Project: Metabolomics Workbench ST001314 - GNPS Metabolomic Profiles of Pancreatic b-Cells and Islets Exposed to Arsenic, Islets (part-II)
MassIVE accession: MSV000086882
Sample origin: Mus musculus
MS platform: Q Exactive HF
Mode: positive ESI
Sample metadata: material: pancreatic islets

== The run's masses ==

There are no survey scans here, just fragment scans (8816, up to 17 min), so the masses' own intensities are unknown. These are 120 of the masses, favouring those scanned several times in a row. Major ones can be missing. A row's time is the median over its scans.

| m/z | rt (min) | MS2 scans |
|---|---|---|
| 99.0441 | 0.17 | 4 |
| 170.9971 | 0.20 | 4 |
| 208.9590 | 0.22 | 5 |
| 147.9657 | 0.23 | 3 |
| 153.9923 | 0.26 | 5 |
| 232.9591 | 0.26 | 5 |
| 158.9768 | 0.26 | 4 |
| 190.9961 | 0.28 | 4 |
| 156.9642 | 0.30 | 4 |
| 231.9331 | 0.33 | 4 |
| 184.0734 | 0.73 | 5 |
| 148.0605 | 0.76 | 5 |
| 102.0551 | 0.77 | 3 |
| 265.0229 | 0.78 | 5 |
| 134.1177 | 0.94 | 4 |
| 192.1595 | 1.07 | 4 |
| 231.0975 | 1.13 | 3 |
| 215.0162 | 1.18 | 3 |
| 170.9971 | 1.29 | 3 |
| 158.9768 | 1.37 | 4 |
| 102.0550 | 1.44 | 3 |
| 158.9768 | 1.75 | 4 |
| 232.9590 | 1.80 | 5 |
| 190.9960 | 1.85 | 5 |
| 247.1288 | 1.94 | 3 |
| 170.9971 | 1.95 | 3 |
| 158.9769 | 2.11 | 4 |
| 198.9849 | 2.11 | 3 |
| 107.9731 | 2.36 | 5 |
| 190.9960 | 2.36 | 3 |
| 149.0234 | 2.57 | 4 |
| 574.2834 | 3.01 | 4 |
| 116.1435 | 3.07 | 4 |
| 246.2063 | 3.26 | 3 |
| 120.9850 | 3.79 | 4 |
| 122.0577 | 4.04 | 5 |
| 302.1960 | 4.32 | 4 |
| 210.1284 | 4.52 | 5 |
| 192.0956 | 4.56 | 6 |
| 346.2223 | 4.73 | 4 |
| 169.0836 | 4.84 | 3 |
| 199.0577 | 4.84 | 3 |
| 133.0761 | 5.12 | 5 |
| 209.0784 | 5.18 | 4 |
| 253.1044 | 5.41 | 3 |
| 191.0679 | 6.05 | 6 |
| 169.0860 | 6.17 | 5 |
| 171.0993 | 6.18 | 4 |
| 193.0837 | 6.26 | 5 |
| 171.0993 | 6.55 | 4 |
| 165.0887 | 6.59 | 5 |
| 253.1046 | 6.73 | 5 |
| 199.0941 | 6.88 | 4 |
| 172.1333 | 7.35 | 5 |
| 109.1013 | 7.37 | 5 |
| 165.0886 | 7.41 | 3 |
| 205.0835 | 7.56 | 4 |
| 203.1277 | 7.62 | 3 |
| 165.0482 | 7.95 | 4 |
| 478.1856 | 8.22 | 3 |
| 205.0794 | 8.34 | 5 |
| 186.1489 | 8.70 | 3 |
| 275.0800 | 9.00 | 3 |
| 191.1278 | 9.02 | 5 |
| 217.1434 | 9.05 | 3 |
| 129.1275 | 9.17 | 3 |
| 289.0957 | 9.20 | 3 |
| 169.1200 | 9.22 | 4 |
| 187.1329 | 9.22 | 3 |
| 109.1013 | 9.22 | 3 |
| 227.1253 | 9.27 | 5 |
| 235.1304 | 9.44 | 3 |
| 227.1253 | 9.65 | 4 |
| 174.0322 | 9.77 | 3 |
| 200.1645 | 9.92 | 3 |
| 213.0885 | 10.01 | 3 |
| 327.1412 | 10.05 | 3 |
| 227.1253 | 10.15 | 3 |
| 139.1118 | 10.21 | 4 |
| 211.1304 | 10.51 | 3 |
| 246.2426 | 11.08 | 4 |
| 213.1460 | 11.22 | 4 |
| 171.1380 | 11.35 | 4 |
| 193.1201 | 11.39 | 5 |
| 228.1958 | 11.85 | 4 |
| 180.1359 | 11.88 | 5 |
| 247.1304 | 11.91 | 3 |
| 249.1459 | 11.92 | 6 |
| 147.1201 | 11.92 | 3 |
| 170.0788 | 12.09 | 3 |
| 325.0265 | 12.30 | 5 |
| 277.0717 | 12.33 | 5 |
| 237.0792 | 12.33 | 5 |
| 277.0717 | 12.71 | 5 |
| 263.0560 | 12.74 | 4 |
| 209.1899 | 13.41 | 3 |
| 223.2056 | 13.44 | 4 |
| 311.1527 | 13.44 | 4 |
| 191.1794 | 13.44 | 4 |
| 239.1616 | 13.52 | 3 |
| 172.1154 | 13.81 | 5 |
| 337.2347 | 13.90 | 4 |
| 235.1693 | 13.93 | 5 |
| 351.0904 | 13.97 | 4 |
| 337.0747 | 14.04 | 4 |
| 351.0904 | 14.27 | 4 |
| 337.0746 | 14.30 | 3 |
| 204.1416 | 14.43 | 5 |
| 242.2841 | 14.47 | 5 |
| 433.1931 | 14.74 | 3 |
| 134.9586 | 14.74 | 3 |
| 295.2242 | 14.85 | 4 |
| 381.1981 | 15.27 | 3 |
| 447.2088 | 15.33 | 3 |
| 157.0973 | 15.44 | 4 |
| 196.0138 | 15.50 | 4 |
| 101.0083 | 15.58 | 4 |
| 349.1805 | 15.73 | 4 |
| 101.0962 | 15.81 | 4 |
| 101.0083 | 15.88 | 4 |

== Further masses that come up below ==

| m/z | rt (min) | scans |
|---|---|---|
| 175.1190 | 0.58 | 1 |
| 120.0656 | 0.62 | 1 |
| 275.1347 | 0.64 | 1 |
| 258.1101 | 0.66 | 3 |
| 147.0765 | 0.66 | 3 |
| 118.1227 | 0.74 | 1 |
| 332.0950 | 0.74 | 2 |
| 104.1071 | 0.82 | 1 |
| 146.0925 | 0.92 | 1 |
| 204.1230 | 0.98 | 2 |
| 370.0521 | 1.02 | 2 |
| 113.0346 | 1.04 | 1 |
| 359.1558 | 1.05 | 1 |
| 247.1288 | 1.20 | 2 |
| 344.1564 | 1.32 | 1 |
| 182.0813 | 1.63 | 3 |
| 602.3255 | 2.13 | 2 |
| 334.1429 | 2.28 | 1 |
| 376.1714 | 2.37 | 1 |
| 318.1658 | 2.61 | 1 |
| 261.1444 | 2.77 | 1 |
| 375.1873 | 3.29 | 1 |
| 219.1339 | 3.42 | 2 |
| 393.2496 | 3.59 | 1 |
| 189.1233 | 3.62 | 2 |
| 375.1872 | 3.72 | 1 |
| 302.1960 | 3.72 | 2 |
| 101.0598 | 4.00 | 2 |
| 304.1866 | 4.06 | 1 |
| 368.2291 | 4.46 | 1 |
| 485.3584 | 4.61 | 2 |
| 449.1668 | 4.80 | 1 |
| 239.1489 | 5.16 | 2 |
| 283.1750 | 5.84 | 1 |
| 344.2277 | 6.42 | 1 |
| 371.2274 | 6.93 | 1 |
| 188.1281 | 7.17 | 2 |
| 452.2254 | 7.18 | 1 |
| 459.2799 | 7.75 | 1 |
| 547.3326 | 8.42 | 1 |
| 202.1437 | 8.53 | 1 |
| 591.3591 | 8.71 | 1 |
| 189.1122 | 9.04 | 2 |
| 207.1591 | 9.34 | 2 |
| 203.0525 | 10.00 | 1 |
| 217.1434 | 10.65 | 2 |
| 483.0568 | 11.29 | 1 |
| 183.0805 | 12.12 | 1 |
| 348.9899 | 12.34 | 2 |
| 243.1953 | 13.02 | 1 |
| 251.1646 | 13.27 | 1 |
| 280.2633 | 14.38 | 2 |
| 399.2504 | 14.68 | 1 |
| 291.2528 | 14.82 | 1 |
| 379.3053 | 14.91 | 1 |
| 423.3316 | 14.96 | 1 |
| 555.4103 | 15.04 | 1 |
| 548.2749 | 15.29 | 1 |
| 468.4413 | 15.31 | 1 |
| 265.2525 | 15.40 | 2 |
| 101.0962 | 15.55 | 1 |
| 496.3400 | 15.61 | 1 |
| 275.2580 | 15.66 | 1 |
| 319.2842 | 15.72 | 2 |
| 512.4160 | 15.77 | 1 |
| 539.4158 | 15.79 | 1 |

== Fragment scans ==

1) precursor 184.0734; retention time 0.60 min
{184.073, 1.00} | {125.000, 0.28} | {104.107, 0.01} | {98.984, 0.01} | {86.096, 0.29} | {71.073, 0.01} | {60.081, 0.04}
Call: Phosphocholine, C5H15NO4P, [M]+, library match (level 2). SMILES C[N+](C)(C)CCOP(=O)(O)O. Class: Organic nitrogen compounds > Organonitrogen compounds.
Annotated peaks:
184.073 precursor
125.000 C2H6O4P+
104.107 C5H14NO+ choline
98.984 H4O4P+
86.096 C5H12N+
60.081 C3H10N+ protonated trimethylamine

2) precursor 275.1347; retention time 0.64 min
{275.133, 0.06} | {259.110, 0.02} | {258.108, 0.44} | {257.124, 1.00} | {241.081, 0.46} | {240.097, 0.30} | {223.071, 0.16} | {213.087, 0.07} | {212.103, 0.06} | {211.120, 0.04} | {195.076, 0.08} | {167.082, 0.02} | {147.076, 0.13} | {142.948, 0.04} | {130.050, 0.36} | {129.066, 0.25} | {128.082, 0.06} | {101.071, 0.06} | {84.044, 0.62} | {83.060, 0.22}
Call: [M+H]+ of C10H18N4O5; a weak lead is H-Gln-Gln-OH, NC(=O)CCC(N)C(=O)NC(CCC(N)=O)C(=O)O or something close to it. Class: Carboxylic acids and derivatives.
Chance of each structure for C10H18N4O5 [M+H]+:
H-Gln-Gln-OH, NC(=O)CCC(N)C(=O)NC(CCC(N)=O)C(=O)O 0.42
other 0.58
Annotated peaks:
275.133 precursor
258.108 C10H16N3O5+
257.124 C10H17N4O4+
240.097 C10H14N3O4+
213.087 C9H13N2O4+
212.103 C9H14N3O3+
195.076 C9H11N2O3+
147.076 C5H11N2O3+
130.050 C5H8NO3+
129.066 C5H9N2O2+
128.082 C5H10N3O+
101.071 C4H9N2O+
84.044 C4H6NO+
83.060 C4H7N2+

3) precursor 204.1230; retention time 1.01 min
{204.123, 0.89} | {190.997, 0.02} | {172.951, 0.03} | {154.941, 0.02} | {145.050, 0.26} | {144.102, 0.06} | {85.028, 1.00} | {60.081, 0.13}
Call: C9H18NO4, seen as [M]+. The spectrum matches Acetylcarnitine, CC(=O)OC(CC(=O)O)C[N+](C)(C)C (MSI level 2). In shorthand, CAR 2:0. No standard was run, so an isomer is possible. Belongs to Fatty Acyls.
Annotated peaks:
204.123 precursor
145.050 C6H9O4+
144.102 C7H14NO2+
85.028 C4H5O2+ acylcarnitine marker
60.081 C3H10N+ protonated trimethylamine

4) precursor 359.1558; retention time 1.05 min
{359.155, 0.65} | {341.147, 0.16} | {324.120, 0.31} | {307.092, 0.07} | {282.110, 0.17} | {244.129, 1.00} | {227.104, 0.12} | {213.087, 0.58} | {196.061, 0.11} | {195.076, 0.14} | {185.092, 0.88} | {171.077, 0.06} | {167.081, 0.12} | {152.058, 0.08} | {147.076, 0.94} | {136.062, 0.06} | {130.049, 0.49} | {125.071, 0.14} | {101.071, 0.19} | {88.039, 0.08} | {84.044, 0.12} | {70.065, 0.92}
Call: [M+H]+ of C14H22N4O7; a weak lead is Asp-Pro-Gln, NC(=O)CCC(NC(=O)C1CCCN1C(=O)C(N)CC(=O)O)C(=O)O or something close to it.
Annotated peaks:
359.155 precursor
244.129 C10H18N3O4+
213.087 C9H13N2O4+
195.076 C9H11N2O3+
185.092 C8H13N2O3+
171.077 C7H11N2O3+
167.081 C8H11N2O2+
147.076 C5H11N2O3+
130.049 C5H8NO3+
125.071 C6H9N2O+
101.071 C4H9N2O+
88.039 C3H6NO2+
84.044 C4H6NO+
70.065 C4H8N+

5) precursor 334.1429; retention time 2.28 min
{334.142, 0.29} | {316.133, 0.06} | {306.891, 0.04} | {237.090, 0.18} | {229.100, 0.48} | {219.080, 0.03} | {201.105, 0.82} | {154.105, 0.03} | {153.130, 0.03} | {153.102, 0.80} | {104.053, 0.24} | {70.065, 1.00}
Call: [M+H]+ of C13H23N3O5S; a weak lead is Pro-Met-Ser, CSCCC(NC(=O)C1CCCN1)C(=O)NC(CO)C(=O)O or something close to it.
Annotated peaks:
334.142 precursor
316.133 C13H22N3O4S+
237.090 C8H17N2O4S+
229.100 C10H17N2O2S+
201.105 C9H17N2OS+
153.102 C8H13N2O+
104.053 C4H10NS+
70.065 C4H8N+

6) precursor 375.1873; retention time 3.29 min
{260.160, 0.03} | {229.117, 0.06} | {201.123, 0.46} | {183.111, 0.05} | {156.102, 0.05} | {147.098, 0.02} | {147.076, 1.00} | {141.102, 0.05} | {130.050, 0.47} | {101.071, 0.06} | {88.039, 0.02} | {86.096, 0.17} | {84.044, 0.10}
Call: [M+H]+ of C15H26N4O7; a weak lead is Asp-Ile-Gln, CCC(C)C(NC(=O)C(N)CC(=O)O)C(=O)NC(CCC(N)=O)C(=O)O or something close to it. Class: Polypeptides.
Chance of each structure for C15H26N4O7 [M+H]+:
Asp-Ile-Gln, CCC(C)C(NC(=O)C(N)CC(=O)O)C(=O)NC(CCC(N)=O)C(=O)O 0.37
other 0.63
Annotated peaks:
229.117 C10H17N2O4+
201.123 C9H17N2O3+
156.102 C8H14NO2+
147.076 C5H11N2O3+
141.102 C7H13N2O+
130.050 C5H8NO3+
101.071 C4H9N2O+
86.096 C5H12N+
84.044 C4H6NO+

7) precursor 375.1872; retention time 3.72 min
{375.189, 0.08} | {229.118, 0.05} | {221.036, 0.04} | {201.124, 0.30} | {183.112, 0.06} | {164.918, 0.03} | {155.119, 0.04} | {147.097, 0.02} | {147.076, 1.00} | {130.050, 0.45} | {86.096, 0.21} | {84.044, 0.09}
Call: [M+H]+ of C15H26N4O7; a weak lead is Leu-Asp-Gln, CC(C)CC(N)C(=O)NC(CC(=O)O)C(=O)NC(CCC(N)=O)C(=O)O or something close to it.
Annotated peaks:
375.189 precursor
229.118 C10H17N2O4+
201.124 C9H17N2O3+
147.076 C5H11N2O3+
130.050 C5H8NO3+
86.096 C5H12N+
84.044 C4H6NO+

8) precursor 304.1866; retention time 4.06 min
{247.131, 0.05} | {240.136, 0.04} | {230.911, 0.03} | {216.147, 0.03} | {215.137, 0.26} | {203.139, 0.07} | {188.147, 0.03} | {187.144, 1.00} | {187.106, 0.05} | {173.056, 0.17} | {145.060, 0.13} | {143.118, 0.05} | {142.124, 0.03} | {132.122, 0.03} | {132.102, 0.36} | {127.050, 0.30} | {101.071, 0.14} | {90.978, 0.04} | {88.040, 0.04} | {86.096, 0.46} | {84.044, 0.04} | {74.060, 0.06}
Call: [M+H]+ of C13H25N3O5; a weak lead is Thr-Ala-Ile, CCC(C)C(NC(=O)C(C)NC(=O)C(N)C(C)O)C(=O)O or something close to it. Class: Polypeptides.
Annotated peaks:
203.139 C9H19N2O3+
187.144 C9H19N2O2+
173.056 C6H9N2O4+
145.060 C5H9N2O3+
143.118 C7H15N2O+
132.102 C6H14NO2+
127.050 C5H7N2O2+
101.071 C4H9N2O+
86.096 C5H12N+
74.060 C3H8NO+

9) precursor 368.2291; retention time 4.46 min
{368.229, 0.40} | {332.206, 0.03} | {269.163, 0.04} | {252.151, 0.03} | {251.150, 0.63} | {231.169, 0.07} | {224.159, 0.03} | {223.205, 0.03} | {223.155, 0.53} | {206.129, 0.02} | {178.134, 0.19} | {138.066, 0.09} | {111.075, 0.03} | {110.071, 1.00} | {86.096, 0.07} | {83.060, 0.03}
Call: [M+H]+ of C17H29N5O4; a weak lead is CC(C)CC(NC(=O)C(N)Cc1cnc[nH]1)C(=O)NC(C(=O)O)C(C)C or something close to it.
Chance of each structure for C17H29N5O4 [M+H]+:
CC(C)CC(NC(=O)C(N)Cc1cnc[nH]1)C(=O)NC(C(=O)O)C(C)C 0.07
CCC(C)C(NC(=O)C(N)Cc1cnc[nH]1)C(=O)NC(C(=O)O)C(C)C 0.03
other 0.90
Annotated peaks:
368.229 precursor
251.150 C12H19N4O2+
223.155 C11H19N4O+
178.134 C10H16N3+
138.066 C6H8N3O+
110.071 C5H8N3+
86.096 C5H12N+

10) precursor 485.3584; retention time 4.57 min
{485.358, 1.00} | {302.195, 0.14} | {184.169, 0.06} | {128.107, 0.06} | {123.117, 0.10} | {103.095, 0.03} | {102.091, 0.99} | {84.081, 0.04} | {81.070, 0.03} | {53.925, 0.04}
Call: [M+H]+ of C26H48N2O6, probably CC1(C)CC(OC(=O)CCC(=O)OC2CC(C)(C)N(CCO)C(C)(C)C2)CC(C)(C)N1CCO. Class: Piperidines.
Chance of each structure for C26H48N2O6 [M+H]+:
CC1(C)CC(OC(=O)CCC(=O)OC2CC(C)(C)N(CCO)C(C)(C)C2)CC(C)(C)N1CCO 0.72
CCON1C(C)(C)CC(OC(=O)CCC(=O)OC2CC(C)(C)N(OCC)C(C)(C)C2)CC1(C)C 0.04
other 0.24
Annotated peaks:
485.358 precursor
302.195 C15H28NO5+
184.169 C11H22NO+
128.107 C7H14NO+
123.117 C9H15+
102.091 C5H12NO+

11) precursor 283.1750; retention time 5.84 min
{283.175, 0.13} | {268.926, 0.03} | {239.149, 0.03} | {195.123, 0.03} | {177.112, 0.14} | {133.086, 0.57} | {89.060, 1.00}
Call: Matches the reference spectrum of Hexaethylene glycol. Formula C12H26O7, ion [M+H]+, structure C(O)COCCOCCOCCOCCOCCO. Stereochemistry is not determined.
Annotated peaks:
283.175 precursor
239.149 C10H23O6+
195.123 C8H19O5+
177.112 C8H17O4+
133.086 C6H13O3+
89.060 C4H9O2+

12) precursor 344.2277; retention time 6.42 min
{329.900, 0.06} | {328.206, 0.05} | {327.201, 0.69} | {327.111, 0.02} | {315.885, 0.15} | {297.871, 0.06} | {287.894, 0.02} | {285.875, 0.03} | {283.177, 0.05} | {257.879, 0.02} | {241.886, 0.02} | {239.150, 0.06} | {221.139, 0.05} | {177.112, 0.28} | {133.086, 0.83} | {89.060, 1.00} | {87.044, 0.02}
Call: [M+NH4]+ of C14H30O8: heptaethylene glycol, OCCOCCOCCOCCOCCOCCOCCO. Class: Organooxygen compounds.
Chance of each structure for C14H30O8 [M+NH4]+:
heptaethylene glycol, OCCOCCOCCOCCOCCOCCOCCO 0.95
other 0.05
Annotated peaks:
327.201 C14H31O8+
177.112 C8H17O4+
133.086 C6H13O3+
89.060 C4H9O2+

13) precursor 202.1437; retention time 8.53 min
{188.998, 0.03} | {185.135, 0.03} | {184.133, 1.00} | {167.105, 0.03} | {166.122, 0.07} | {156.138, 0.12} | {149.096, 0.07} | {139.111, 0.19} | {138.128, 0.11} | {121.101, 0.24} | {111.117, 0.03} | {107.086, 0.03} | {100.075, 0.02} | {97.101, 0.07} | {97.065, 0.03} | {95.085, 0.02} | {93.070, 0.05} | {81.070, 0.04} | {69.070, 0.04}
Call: [M+H]+ of C10H19NO3; best candidate, uncertain: 10-amino-10-oxodecanoic acid, NC(=O)CCCCCCCCC(=O)O.
Chance of each structure for C10H19NO3 [M+H]+:
10-amino-10-oxodecanoic acid, NC(=O)CCCCCCCCC(=O)O 0.62
8-amino-3,6-dimethyl-8-oxooctanoic acid, CC(CCC(C)CC(=O)O)CC(N)=O 0.08
other 0.30
Annotated peaks:
184.133 C10H18NO2+
166.122 C10H16NO+
156.138 C9H18NO+
149.096 C10H13O+
139.111 C9H15O+
138.128 C9H16N+
121.101 C9H13+
97.101 C7H13+
93.070 C7H9+
81.070 C6H9+
69.070 C5H9+

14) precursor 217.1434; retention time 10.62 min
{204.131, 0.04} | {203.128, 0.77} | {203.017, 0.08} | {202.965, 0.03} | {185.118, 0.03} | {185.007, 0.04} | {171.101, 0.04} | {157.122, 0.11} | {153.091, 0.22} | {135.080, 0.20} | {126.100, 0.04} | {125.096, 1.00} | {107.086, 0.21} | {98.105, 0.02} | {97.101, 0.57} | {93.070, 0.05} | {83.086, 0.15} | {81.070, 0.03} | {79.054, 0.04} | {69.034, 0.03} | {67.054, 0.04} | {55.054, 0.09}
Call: [M+H]+ of C11H20O4; a weak lead is Dimethyl azelate, COC(=O)CCCCCCCC(=O)OC or something close to it. Class: Fatty Acyls.
Chance of each structure for C11H20O4 [M+H]+:
Dimethyl azelate, COC(=O)CCCCCCCC(=O)OC 0.41
10-Methoxy-10-oxodecanoic acid, COC(=O)CCCCCCCCC(=O)O 0.04
other 0.55
Annotated peaks:
203.128 C10H19O4+
157.122 C9H17O2+
153.091 C9H13O2+
135.080 C9H11O+
125.096 C8H13O+
107.086 C8H11+
97.101 C7H13+
93.070 C7H9+
83.086 C6H11+
79.054 C6H7+
67.054 C5H7+
55.054 C4H7+

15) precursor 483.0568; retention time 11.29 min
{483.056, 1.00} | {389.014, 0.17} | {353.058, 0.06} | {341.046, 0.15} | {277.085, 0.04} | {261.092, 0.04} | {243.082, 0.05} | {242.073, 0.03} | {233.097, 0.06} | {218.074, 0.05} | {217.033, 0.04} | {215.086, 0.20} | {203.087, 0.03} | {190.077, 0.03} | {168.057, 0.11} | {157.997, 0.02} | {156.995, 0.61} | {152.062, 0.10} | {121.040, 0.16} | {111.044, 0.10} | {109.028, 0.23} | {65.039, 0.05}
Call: [M+H]+ of C24H18O7S2; best candidate, uncertain: O=S(=O)(c1ccc(O)cc1)c1ccc(Oc2ccc(S(=O)(=O)c3ccc(O)cc3)cc2)cc1. Class: Benzene and substituted derivatives.
Chance of each structure for C24H18O7S2 [M+H]+:
O=S(=O)(c1ccc(O)cc1)c1ccc(Oc2ccc(S(=O)(=O)c3ccc(O)cc3)cc2)cc1 0.53
O=S(=O)(c1ccc(O)cc1)c1ccccc1Oc1ccccc1S(=O)(=O)c1ccc(O)cc1 0.07
other 0.40
Annotated peaks:
483.056 precursor
389.014 C18H13O6S2+
277.085 C18H13O3+
217.033 C12H9O2S+
215.086 C17H11+
168.057 C12H8O+•
156.995 C6H5O3S+
152.062 C12H8+•
111.044 C6H7O2+
109.028 C6H5O2+
65.039 C5H5+

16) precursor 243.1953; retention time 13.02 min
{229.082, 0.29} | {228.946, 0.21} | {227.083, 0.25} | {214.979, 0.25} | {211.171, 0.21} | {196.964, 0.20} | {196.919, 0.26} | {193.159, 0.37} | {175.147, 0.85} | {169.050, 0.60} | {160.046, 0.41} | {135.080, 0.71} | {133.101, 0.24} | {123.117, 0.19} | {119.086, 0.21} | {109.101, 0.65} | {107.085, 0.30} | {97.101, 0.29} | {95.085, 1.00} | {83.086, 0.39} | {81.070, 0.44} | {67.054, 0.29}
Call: A weak lead: FA 13:1;O methyl ester, C14H26O3, [M+H]+.
Annotated peaks:
193.159 C13H21O+
175.147 C13H19+
133.101 C10H13+
123.117 C9H15+
119.086 C9H11+
109.101 C8H13+
107.085 C8H11+
97.101 C7H13+
95.085 C7H11+
83.086 C6H11+
81.070 C6H9+
67.054 C5H7+

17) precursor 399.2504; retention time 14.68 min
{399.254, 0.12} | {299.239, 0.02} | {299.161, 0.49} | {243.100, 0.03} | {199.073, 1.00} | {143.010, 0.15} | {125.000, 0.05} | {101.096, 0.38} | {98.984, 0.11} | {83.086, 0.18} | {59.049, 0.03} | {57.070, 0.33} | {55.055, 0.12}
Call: [M+H]+ of C18H39O7P: Tri(butoxyethyl)phosphate, CCCCOCCOP(=O)(OCCOCCCC)OCCOCCCC.
Chance of each structure for C18H39O7P [M+H]+:
Tri(butoxyethyl)phosphate, CCCCOCCOP(=O)(OCCOCCCC)OCCOCCCC 0.97
other 0.03
Annotated peaks:
399.254 precursor
299.161 C12H28O6P+
199.073 C6H16O5P+
143.010 C2H8O5P+
125.000 C2H6O4P+
101.096 C6H13O+
98.984 H4O4P+
83.086 C6H11+
57.070 C4H9+
55.055 C4H7+

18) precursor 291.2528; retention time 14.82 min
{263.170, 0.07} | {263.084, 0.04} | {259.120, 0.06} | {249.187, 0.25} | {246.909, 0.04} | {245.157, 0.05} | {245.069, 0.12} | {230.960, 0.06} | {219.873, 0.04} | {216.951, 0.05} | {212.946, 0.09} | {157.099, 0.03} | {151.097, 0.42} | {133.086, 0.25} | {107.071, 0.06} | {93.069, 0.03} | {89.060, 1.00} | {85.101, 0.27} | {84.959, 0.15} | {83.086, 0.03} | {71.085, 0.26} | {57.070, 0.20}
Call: [M+H]+ of C16H34O4; a weak lead is 2-[2-(2-decoxyethoxy)ethoxy]ethanol, CCCCCCCCCCOCCOCCOCCO or something close to it.
Annotated peaks:
151.097 C6H15O4+
107.071 C4H11O3+
85.101 C6H13+
71.085 C5H11+
57.070 C4H9+

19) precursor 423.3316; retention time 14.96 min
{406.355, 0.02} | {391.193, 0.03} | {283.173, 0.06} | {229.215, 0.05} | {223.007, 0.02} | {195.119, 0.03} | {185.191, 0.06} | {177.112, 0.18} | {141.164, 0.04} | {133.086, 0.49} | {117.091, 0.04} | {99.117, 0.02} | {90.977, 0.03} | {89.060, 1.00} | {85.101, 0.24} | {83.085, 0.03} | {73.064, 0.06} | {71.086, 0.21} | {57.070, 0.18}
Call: [M+H]+ of C22H46O7; a weak lead is CCCCCCCCCCOCCOCCOCCOCCOCCOCCO or something close to it. Class: Organooxygen compounds.
Annotated peaks:
185.191 C12H25O+
177.112 C8H17O4+
141.164 C10H21+
133.086 C6H13O3+
89.060 C4H9O2+
85.101 C6H13+
73.064 C4H9O+
71.086 C5H11+
57.070 C4H9+

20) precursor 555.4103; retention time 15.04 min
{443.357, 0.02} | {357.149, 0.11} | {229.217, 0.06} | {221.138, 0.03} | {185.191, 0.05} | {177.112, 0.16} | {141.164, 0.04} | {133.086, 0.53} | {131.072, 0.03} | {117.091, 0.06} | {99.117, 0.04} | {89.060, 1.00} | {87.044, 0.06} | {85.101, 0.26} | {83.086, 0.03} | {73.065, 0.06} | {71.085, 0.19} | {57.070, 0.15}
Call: [M+H]+ of C28H58O10; a weak lead is CCCCCCCCCCOCCOCCOCCOCCOCCOCCOCCOCCOCCO or something close to it. Class: Organooxygen compounds.
Annotated peaks:
177.112 C8H17O4+
141.164 C10H21+
133.086 C6H13O3+
117.091 C6H13O2+
99.117 C7H15+
89.060 C4H9O2+
87.044 C4H7O2+
85.101 C6H13+
73.065 C4H9O+
71.085 C5H11+
57.070 C4H9+

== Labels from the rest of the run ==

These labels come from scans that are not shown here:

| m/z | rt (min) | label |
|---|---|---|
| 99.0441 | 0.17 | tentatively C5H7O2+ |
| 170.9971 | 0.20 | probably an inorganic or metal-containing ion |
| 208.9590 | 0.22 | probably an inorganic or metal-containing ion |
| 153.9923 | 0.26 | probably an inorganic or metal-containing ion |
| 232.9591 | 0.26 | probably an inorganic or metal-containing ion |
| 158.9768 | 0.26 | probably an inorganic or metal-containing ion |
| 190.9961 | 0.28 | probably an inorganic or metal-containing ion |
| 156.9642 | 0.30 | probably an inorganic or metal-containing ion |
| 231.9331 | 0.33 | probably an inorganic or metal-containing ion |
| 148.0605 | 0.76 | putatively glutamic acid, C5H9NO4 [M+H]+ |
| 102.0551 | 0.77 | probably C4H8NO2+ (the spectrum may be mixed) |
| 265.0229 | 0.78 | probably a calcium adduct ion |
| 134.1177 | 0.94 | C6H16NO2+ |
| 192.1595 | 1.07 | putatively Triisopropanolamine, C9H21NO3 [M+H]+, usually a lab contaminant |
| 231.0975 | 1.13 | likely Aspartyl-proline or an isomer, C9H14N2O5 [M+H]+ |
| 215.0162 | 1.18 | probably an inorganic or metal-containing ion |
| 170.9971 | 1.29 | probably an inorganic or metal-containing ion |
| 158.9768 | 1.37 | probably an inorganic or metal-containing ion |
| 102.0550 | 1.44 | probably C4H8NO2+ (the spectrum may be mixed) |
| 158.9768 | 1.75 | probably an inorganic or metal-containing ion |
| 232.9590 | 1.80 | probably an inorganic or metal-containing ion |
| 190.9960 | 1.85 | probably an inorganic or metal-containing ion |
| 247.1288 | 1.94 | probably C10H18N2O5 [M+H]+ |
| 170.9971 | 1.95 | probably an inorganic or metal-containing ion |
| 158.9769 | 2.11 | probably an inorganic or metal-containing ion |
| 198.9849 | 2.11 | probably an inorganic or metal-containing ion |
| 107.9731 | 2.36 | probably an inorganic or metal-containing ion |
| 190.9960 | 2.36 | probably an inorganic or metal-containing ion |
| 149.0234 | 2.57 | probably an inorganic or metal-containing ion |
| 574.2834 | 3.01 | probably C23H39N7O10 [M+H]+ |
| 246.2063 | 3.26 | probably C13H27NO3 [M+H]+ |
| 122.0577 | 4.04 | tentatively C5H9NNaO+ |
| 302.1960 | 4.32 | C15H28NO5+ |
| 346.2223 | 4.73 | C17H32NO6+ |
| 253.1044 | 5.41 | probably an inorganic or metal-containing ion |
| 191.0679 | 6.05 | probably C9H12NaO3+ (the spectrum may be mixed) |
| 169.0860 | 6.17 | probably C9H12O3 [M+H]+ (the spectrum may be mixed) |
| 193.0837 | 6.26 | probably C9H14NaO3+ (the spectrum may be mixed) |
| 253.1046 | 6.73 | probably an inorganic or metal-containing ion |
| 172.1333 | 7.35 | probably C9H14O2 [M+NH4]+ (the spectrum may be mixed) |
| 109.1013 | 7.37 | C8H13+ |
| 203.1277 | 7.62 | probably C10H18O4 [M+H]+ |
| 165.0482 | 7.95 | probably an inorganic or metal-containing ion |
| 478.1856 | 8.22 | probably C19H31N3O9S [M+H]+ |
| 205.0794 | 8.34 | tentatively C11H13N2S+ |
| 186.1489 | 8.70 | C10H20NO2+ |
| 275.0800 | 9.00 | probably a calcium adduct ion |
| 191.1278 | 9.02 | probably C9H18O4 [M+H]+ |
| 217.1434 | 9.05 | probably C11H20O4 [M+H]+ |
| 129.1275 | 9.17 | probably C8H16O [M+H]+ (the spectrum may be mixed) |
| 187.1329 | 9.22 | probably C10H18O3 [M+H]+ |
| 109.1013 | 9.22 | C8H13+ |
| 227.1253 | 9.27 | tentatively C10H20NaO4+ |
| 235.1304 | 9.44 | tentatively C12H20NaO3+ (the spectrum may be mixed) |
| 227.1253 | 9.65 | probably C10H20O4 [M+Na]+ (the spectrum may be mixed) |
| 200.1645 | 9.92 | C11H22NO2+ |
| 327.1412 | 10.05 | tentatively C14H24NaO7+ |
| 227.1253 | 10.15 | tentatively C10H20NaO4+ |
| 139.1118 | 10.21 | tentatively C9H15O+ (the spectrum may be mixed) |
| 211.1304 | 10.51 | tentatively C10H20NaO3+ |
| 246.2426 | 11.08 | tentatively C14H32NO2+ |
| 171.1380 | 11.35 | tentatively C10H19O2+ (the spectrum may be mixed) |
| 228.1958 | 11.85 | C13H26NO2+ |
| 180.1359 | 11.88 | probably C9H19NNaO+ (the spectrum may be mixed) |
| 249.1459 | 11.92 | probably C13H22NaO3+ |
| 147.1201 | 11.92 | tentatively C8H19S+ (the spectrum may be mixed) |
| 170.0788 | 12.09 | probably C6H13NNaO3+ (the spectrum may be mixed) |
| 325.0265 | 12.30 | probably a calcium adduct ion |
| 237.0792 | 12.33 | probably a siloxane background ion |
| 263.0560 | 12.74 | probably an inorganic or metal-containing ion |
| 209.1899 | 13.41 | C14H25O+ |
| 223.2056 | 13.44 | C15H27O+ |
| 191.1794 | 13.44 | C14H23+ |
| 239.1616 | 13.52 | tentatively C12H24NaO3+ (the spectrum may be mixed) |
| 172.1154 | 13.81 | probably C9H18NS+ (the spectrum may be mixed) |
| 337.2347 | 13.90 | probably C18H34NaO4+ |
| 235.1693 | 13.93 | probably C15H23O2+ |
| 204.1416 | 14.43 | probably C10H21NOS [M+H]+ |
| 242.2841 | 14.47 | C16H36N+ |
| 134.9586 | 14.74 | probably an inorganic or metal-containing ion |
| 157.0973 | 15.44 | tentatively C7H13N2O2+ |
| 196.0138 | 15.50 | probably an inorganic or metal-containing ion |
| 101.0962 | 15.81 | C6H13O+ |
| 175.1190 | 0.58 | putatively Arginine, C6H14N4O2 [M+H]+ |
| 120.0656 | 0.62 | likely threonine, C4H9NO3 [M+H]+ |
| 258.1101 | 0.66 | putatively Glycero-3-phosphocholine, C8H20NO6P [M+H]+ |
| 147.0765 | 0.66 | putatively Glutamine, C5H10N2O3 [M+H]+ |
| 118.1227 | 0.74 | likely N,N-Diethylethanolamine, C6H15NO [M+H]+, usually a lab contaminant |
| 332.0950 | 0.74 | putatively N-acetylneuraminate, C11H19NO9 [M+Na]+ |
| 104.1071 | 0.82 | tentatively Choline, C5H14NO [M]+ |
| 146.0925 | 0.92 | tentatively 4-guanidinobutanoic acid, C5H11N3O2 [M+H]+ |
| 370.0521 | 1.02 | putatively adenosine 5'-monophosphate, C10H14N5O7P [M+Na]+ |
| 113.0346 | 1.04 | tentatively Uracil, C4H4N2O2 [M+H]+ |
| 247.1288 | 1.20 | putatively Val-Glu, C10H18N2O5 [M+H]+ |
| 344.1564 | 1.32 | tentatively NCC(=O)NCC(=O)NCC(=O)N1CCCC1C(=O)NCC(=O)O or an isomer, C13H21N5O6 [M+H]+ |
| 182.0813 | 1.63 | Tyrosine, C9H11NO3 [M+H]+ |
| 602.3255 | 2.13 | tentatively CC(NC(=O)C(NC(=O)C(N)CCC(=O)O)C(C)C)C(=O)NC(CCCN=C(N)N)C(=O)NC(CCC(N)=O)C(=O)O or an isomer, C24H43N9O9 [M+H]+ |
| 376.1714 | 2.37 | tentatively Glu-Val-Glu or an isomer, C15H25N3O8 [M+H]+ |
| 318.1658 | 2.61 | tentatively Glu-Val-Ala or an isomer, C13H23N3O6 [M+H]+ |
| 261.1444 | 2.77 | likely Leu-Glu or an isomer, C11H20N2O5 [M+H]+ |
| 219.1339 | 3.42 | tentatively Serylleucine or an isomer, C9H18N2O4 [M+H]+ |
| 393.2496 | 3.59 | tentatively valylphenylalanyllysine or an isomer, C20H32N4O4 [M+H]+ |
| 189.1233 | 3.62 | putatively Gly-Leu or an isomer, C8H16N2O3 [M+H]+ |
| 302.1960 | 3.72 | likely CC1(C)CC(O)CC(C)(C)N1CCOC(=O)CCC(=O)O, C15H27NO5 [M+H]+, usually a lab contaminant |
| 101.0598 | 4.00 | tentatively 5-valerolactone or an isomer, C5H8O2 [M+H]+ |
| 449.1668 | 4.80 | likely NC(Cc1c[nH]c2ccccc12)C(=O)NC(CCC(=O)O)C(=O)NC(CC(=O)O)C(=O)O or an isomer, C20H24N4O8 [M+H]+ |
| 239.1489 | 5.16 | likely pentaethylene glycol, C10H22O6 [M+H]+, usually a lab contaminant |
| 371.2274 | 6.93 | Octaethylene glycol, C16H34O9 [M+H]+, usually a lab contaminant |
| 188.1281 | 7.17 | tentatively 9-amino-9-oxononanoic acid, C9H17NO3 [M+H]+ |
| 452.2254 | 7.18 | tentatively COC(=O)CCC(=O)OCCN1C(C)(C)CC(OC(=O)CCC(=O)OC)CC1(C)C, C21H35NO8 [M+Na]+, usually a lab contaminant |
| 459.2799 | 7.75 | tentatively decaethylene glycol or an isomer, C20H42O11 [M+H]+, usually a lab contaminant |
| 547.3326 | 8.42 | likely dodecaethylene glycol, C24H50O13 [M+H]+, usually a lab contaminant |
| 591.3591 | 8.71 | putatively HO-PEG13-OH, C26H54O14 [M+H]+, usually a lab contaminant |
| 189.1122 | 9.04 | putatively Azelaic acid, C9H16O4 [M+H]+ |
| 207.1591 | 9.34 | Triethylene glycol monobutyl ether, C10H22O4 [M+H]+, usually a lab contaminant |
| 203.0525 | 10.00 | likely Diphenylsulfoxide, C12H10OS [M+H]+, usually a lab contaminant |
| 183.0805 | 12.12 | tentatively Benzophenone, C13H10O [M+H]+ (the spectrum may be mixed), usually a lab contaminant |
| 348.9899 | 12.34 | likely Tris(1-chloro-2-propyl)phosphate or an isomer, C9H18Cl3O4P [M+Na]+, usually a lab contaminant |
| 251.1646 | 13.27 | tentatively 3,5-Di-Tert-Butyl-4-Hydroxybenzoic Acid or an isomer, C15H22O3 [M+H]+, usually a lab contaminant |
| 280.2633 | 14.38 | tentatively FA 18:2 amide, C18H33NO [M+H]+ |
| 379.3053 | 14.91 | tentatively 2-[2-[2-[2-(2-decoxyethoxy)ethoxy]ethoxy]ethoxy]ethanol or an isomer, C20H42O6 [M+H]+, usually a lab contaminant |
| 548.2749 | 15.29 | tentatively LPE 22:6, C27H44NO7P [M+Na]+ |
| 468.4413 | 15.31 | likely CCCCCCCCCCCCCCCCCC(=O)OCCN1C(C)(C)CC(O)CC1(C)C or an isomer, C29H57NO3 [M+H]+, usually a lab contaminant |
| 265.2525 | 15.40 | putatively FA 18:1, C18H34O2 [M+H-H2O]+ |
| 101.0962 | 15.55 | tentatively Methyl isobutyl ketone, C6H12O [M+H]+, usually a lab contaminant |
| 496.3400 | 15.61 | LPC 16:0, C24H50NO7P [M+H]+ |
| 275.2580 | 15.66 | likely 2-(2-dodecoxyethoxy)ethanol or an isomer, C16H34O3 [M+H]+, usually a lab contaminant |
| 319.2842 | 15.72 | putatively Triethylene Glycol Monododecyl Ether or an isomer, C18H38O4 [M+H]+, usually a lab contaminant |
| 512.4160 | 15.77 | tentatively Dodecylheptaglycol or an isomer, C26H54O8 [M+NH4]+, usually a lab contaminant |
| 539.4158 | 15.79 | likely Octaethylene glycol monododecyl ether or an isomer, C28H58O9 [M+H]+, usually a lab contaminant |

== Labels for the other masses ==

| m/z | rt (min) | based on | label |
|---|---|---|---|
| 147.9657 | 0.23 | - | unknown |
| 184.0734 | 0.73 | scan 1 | putatively Phosphocholine, C5H15NO4P [M]+ |
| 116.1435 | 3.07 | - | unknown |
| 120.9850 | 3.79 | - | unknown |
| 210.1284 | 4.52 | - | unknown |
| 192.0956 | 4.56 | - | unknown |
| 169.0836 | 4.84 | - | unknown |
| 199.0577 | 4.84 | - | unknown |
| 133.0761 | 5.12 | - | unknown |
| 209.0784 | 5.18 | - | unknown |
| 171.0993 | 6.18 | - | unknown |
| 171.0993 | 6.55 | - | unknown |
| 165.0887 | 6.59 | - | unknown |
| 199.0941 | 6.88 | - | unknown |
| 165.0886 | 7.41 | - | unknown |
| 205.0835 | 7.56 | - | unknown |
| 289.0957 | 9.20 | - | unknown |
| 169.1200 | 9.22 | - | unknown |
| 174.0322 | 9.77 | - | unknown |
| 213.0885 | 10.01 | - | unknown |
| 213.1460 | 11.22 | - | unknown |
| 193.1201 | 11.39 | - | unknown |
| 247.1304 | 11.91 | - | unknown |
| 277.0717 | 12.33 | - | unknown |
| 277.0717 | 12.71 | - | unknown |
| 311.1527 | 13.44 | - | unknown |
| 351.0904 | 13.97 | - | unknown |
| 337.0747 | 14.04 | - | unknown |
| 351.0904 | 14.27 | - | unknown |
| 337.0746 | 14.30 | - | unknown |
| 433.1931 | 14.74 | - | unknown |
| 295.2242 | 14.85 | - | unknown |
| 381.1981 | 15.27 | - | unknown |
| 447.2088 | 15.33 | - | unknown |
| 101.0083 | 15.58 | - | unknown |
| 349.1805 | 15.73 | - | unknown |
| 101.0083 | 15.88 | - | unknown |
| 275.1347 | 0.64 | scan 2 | tentatively H-Gln-Gln-OH or an isomer, C10H18N4O5 [M+H]+ |
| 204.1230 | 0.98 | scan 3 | putatively Acetylcarnitine, C9H18NO4 [M]+ |
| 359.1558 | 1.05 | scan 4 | tentatively Asp-Pro-Gln or an isomer, C14H22N4O7 [M+H]+ |
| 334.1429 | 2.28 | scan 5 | tentatively Pro-Met-Ser or an isomer, C13H23N3O5S [M+H]+ |
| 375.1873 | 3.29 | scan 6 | tentatively Asp-Ile-Gln or an isomer, C15H26N4O7 [M+H]+ |
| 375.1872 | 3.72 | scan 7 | tentatively Leu-Asp-Gln or an isomer, C15H26N4O7 [M+H]+ |
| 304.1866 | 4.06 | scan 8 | tentatively Thr-Ala-Ile or an isomer, C13H25N3O5 [M+H]+ |
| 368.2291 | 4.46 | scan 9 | tentatively CC(C)CC(NC(=O)C(N)Cc1cnc[nH]1)C(=O)NC(C(=O)O)C(C)C or an isomer, C17H29N5O4 [M+H]+ |
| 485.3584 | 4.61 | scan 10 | likely CC1(C)CC(OC(=O)CCC(=O)OC2CC(C)(C)N(CCO)C(C)(C)C2)CC(C)(C)N1CCO, C26H48N2O6 [M+H]+, usually a lab contaminant |
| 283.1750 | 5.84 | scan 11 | putatively Hexaethylene glycol, C12H26O7 [M+H]+, usually a lab contaminant |
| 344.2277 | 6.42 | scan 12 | heptaethylene glycol, C14H30O8 [M+NH4]+, usually a lab contaminant |
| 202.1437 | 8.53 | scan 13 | tentatively 10-amino-10-oxodecanoic acid, C10H19NO3 [M+H]+ |
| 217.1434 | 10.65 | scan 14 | tentatively Dimethyl azelate or an isomer, C11H20O4 [M+H]+ |
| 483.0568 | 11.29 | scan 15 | tentatively O=S(=O)(c1ccc(O)cc1)c1ccc(Oc2ccc(S(=O)(=O)c3ccc(O)cc3)cc2)cc1, C24H18O7S2 [M+H]+ |
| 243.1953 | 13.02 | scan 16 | tentatively FA 13:1;O methyl ester, C14H26O3 [M+H]+ |
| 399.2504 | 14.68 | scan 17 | Tri(butoxyethyl)phosphate, C18H39O7P [M+H]+, usually a lab contaminant |
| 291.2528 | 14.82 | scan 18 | tentatively 2-[2-(2-decoxyethoxy)ethoxy]ethanol or an isomer, C16H34O4 [M+H]+, usually a lab contaminant |
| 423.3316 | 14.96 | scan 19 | tentatively CCCCCCCCCCOCCOCCOCCOCCOCCOCCO or an isomer, C22H46O7 [M+H]+, usually a lab contaminant |
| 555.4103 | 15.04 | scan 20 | tentatively CCCCCCCCCCOCCOCCOCCOCCOCCOCCOCCOCCOCCO or an isomer, C28H58O10 [M+H]+, usually a lab contaminant |

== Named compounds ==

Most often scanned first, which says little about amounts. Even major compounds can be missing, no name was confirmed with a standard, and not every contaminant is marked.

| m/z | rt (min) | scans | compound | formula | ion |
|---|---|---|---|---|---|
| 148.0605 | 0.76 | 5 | putatively glutamic acid | C5H9NO4 | [M+H]+ |
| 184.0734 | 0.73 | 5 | putatively Phosphocholine | C5H15NO4P | [M]+ |
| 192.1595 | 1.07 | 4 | putatively Triisopropanolamine, usually a lab contaminant | C9H21NO3 | [M+H]+ |
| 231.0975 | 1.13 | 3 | likely Aspartyl-proline or an isomer | C9H14N2O5 | [M+H]+ |
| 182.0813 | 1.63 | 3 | Tyrosine | C9H11NO3 | [M+H]+ |
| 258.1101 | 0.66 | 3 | putatively Glycero-3-phosphocholine | C8H20NO6P | [M+H]+ |
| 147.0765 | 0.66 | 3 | putatively Glutamine | C5H10N2O3 | [M+H]+ |
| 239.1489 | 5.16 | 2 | likely pentaethylene glycol, usually a lab contaminant | C10H22O6 | [M+H]+ |
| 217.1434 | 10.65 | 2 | tentatively Dimethyl azelate or an isomer | C11H20O4 | [M+H]+ |
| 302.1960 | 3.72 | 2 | likely CC1(C)CC(O)CC(C)(C)N1CCOC(=O)CCC(=O)O, usually a lab contaminant | C15H27NO5 | [M+H]+ |
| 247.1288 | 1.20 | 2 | putatively Val-Glu | C10H18N2O5 | [M+H]+ |
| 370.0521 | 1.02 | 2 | putatively adenosine 5'-monophosphate | C10H14N5O7P | [M+Na]+ |
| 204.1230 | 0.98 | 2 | putatively Acetylcarnitine | C9H18NO4 | [M]+ |
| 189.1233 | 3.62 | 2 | putatively Gly-Leu or an isomer | C8H16N2O3 | [M+H]+ |
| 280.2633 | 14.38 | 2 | tentatively FA 18:2 amide | C18H33NO | [M+H]+ |
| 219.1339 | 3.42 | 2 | tentatively Serylleucine or an isomer | C9H18N2O4 | [M+H]+ |
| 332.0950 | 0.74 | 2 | putatively N-acetylneuraminate | C11H19NO9 | [M+Na]+ |
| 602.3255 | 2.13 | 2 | tentatively CC(NC(=O)C(NC(=O)C(N)CCC(=O)O)C(C)C)C(=O)NC(CCCN=C(N)N)C(=O)NC(CCC(N)=O)C(=O)O or an isomer | C24H43N9O9 | [M+H]+ |
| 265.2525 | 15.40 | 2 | putatively FA 18:1 | C18H34O2 | [M+H-H2O]+ |
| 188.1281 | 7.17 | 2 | tentatively 9-amino-9-oxononanoic acid | C9H17NO3 | [M+H]+ |
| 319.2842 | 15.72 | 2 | putatively Triethylene Glycol Monododecyl Ether or an isomer, usually a lab contaminant | C18H38O4 | [M+H]+ |
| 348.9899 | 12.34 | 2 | likely Tris(1-chloro-2-propyl)phosphate or an isomer, usually a lab contaminant | C9H18Cl3O4P | [M+Na]+ |
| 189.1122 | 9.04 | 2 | putatively Azelaic acid | C9H16O4 | [M+H]+ |
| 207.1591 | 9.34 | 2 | Triethylene glycol monobutyl ether, usually a lab contaminant | C10H22O4 | [M+H]+ |
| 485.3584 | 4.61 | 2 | likely CC1(C)CC(OC(=O)CCC(=O)OC2CC(C)(C)N(CCO)C(C)(C)C2)CC(C)(C)N1CCO, usually a lab contaminant | C26H48N2O6 | [M+H]+ |
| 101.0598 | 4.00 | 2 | tentatively 5-valerolactone or an isomer | C5H8O2 | [M+H]+ |
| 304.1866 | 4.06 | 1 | tentatively Thr-Ala-Ile or an isomer | C13H25N3O5 | [M+H]+ |
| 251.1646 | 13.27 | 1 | tentatively 3,5-Di-Tert-Butyl-4-Hydroxybenzoic Acid or an isomer, usually a lab contaminant | C15H22O3 | [M+H]+ |
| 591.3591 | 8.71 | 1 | putatively HO-PEG13-OH, usually a lab contaminant | C26H54O14 | [M+H]+ |
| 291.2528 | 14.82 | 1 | tentatively 2-[2-(2-decoxyethoxy)ethoxy]ethanol or an isomer, usually a lab contaminant | C16H34O4 | [M+H]+ |
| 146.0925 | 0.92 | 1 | tentatively 4-guanidinobutanoic acid | C5H11N3O2 | [M+H]+ |
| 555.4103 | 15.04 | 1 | tentatively CCCCCCCCCCOCCOCCOCCOCCOCCOCCOCCOCCOCCO or an isomer, usually a lab contaminant | C28H58O10 | [M+H]+ |
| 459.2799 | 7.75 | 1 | tentatively decaethylene glycol or an isomer, usually a lab contaminant | C20H42O11 | [M+H]+ |
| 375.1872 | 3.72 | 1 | tentatively Leu-Asp-Gln or an isomer | C15H26N4O7 | [M+H]+ |
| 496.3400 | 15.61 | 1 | LPC 16:0 | C24H50NO7P | [M+H]+ |
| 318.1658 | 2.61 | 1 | tentatively Glu-Val-Ala or an isomer | C13H23N3O6 | [M+H]+ |
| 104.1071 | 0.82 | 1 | tentatively Choline | C5H14NO | [M]+ |
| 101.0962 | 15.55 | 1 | tentatively Methyl isobutyl ketone, usually a lab contaminant | C6H12O | [M+H]+ |
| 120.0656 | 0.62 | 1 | likely threonine | C4H9NO3 | [M+H]+ |
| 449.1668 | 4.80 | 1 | likely NC(Cc1c[nH]c2ccccc12)C(=O)NC(CCC(=O)O)C(=O)NC(CC(=O)O)C(=O)O or an isomer | C20H24N4O8 | [M+H]+ |
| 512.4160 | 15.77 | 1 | tentatively Dodecylheptaglycol or an isomer, usually a lab contaminant | C26H54O8 | [M+NH4]+ |
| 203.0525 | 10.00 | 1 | likely Diphenylsulfoxide, usually a lab contaminant | C12H10OS | [M+H]+ |
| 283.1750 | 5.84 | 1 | putatively Hexaethylene glycol, usually a lab contaminant | C12H26O7 | [M+H]+ |
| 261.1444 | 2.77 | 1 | likely Leu-Glu or an isomer | C11H20N2O5 | [M+H]+ |
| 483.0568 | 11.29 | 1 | tentatively O=S(=O)(c1ccc(O)cc1)c1ccc(Oc2ccc(S(=O)(=O)c3ccc(O)cc3)cc2)cc1 | C24H18O7S2 | [M+H]+ |
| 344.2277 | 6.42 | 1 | heptaethylene glycol, usually a lab contaminant | C14H30O8 | [M+NH4]+ |
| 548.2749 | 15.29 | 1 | tentatively LPE 22:6 | C27H44NO7P | [M+Na]+ |
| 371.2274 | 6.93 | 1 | Octaethylene glycol, usually a lab contaminant | C16H34O9 | [M+H]+ |
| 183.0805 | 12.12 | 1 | tentatively Benzophenone (the spectrum may be mixed), usually a lab contaminant | C13H10O | [M+H]+ |
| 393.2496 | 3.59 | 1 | tentatively valylphenylalanyllysine or an isomer | C20H32N4O4 | [M+H]+ |
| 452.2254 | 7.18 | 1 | tentatively COC(=O)CCC(=O)OCCN1C(C)(C)CC(OC(=O)CCC(=O)OC)CC1(C)C, usually a lab contaminant | C21H35NO8 | [M+Na]+ |
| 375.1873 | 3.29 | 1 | tentatively Asp-Ile-Gln or an isomer | C15H26N4O7 | [M+H]+ |
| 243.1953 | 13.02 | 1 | tentatively FA 13:1;O methyl ester | C14H26O3 | [M+H]+ |
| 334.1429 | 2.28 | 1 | tentatively Pro-Met-Ser or an isomer | C13H23N3O5S | [M+H]+ |
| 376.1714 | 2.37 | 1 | tentatively Glu-Val-Glu or an isomer | C15H25N3O8 | [M+H]+ |
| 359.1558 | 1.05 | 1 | tentatively Asp-Pro-Gln or an isomer | C14H22N4O7 | [M+H]+ |
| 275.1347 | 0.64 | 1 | tentatively H-Gln-Gln-OH or an isomer | C10H18N4O5 | [M+H]+ |
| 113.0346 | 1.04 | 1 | tentatively Uracil | C4H4N2O2 | [M+H]+ |
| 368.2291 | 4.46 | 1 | tentatively CC(C)CC(NC(=O)C(N)Cc1cnc[nH]1)C(=O)NC(C(=O)O)C(C)C or an isomer | C17H29N5O4 | [M+H]+ |
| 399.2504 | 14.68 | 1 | Tri(butoxyethyl)phosphate, usually a lab contaminant | C18H39O7P | [M+H]+ |
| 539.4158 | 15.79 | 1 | likely Octaethylene glycol monododecyl ether or an isomer, usually a lab contaminant | C28H58O9 | [M+H]+ |
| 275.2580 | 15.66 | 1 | likely 2-(2-dodecoxyethoxy)ethanol or an isomer, usually a lab contaminant | C16H34O3 | [M+H]+ |
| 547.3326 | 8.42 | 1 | likely dodecaethylene glycol, usually a lab contaminant | C24H50O13 | [M+H]+ |
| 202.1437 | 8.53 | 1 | tentatively 10-amino-10-oxodecanoic acid | C10H19NO3 | [M+H]+ |
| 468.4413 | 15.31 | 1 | likely CCCCCCCCCCCCCCCCCC(=O)OCCN1C(C)(C)CC(O)CC1(C)C or an isomer, usually a lab contaminant | C29H57NO3 | [M+H]+ |
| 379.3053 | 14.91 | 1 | tentatively 2-[2-[2-[2-(2-decoxyethoxy)ethoxy]ethoxy]ethoxy]ethanol or an isomer, usually a lab contaminant | C20H42O6 | [M+H]+ |
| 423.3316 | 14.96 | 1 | tentatively CCCCCCCCCCOCCOCCOCCOCCOCCOCCO or an isomer, usually a lab contaminant | C22H46O7 | [M+H]+ |
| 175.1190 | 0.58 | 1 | putatively Arginine | C6H14N4O2 | [M+H]+ |
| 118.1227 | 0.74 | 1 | likely N,N-Diethylethanolamine, usually a lab contaminant | C6H15NO | [M+H]+ |
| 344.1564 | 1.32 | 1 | tentatively NCC(=O)NCC(=O)NCC(=O)N1CCCC1C(=O)NCC(=O)O or an isomer | C13H21N5O6 | [M+H]+ |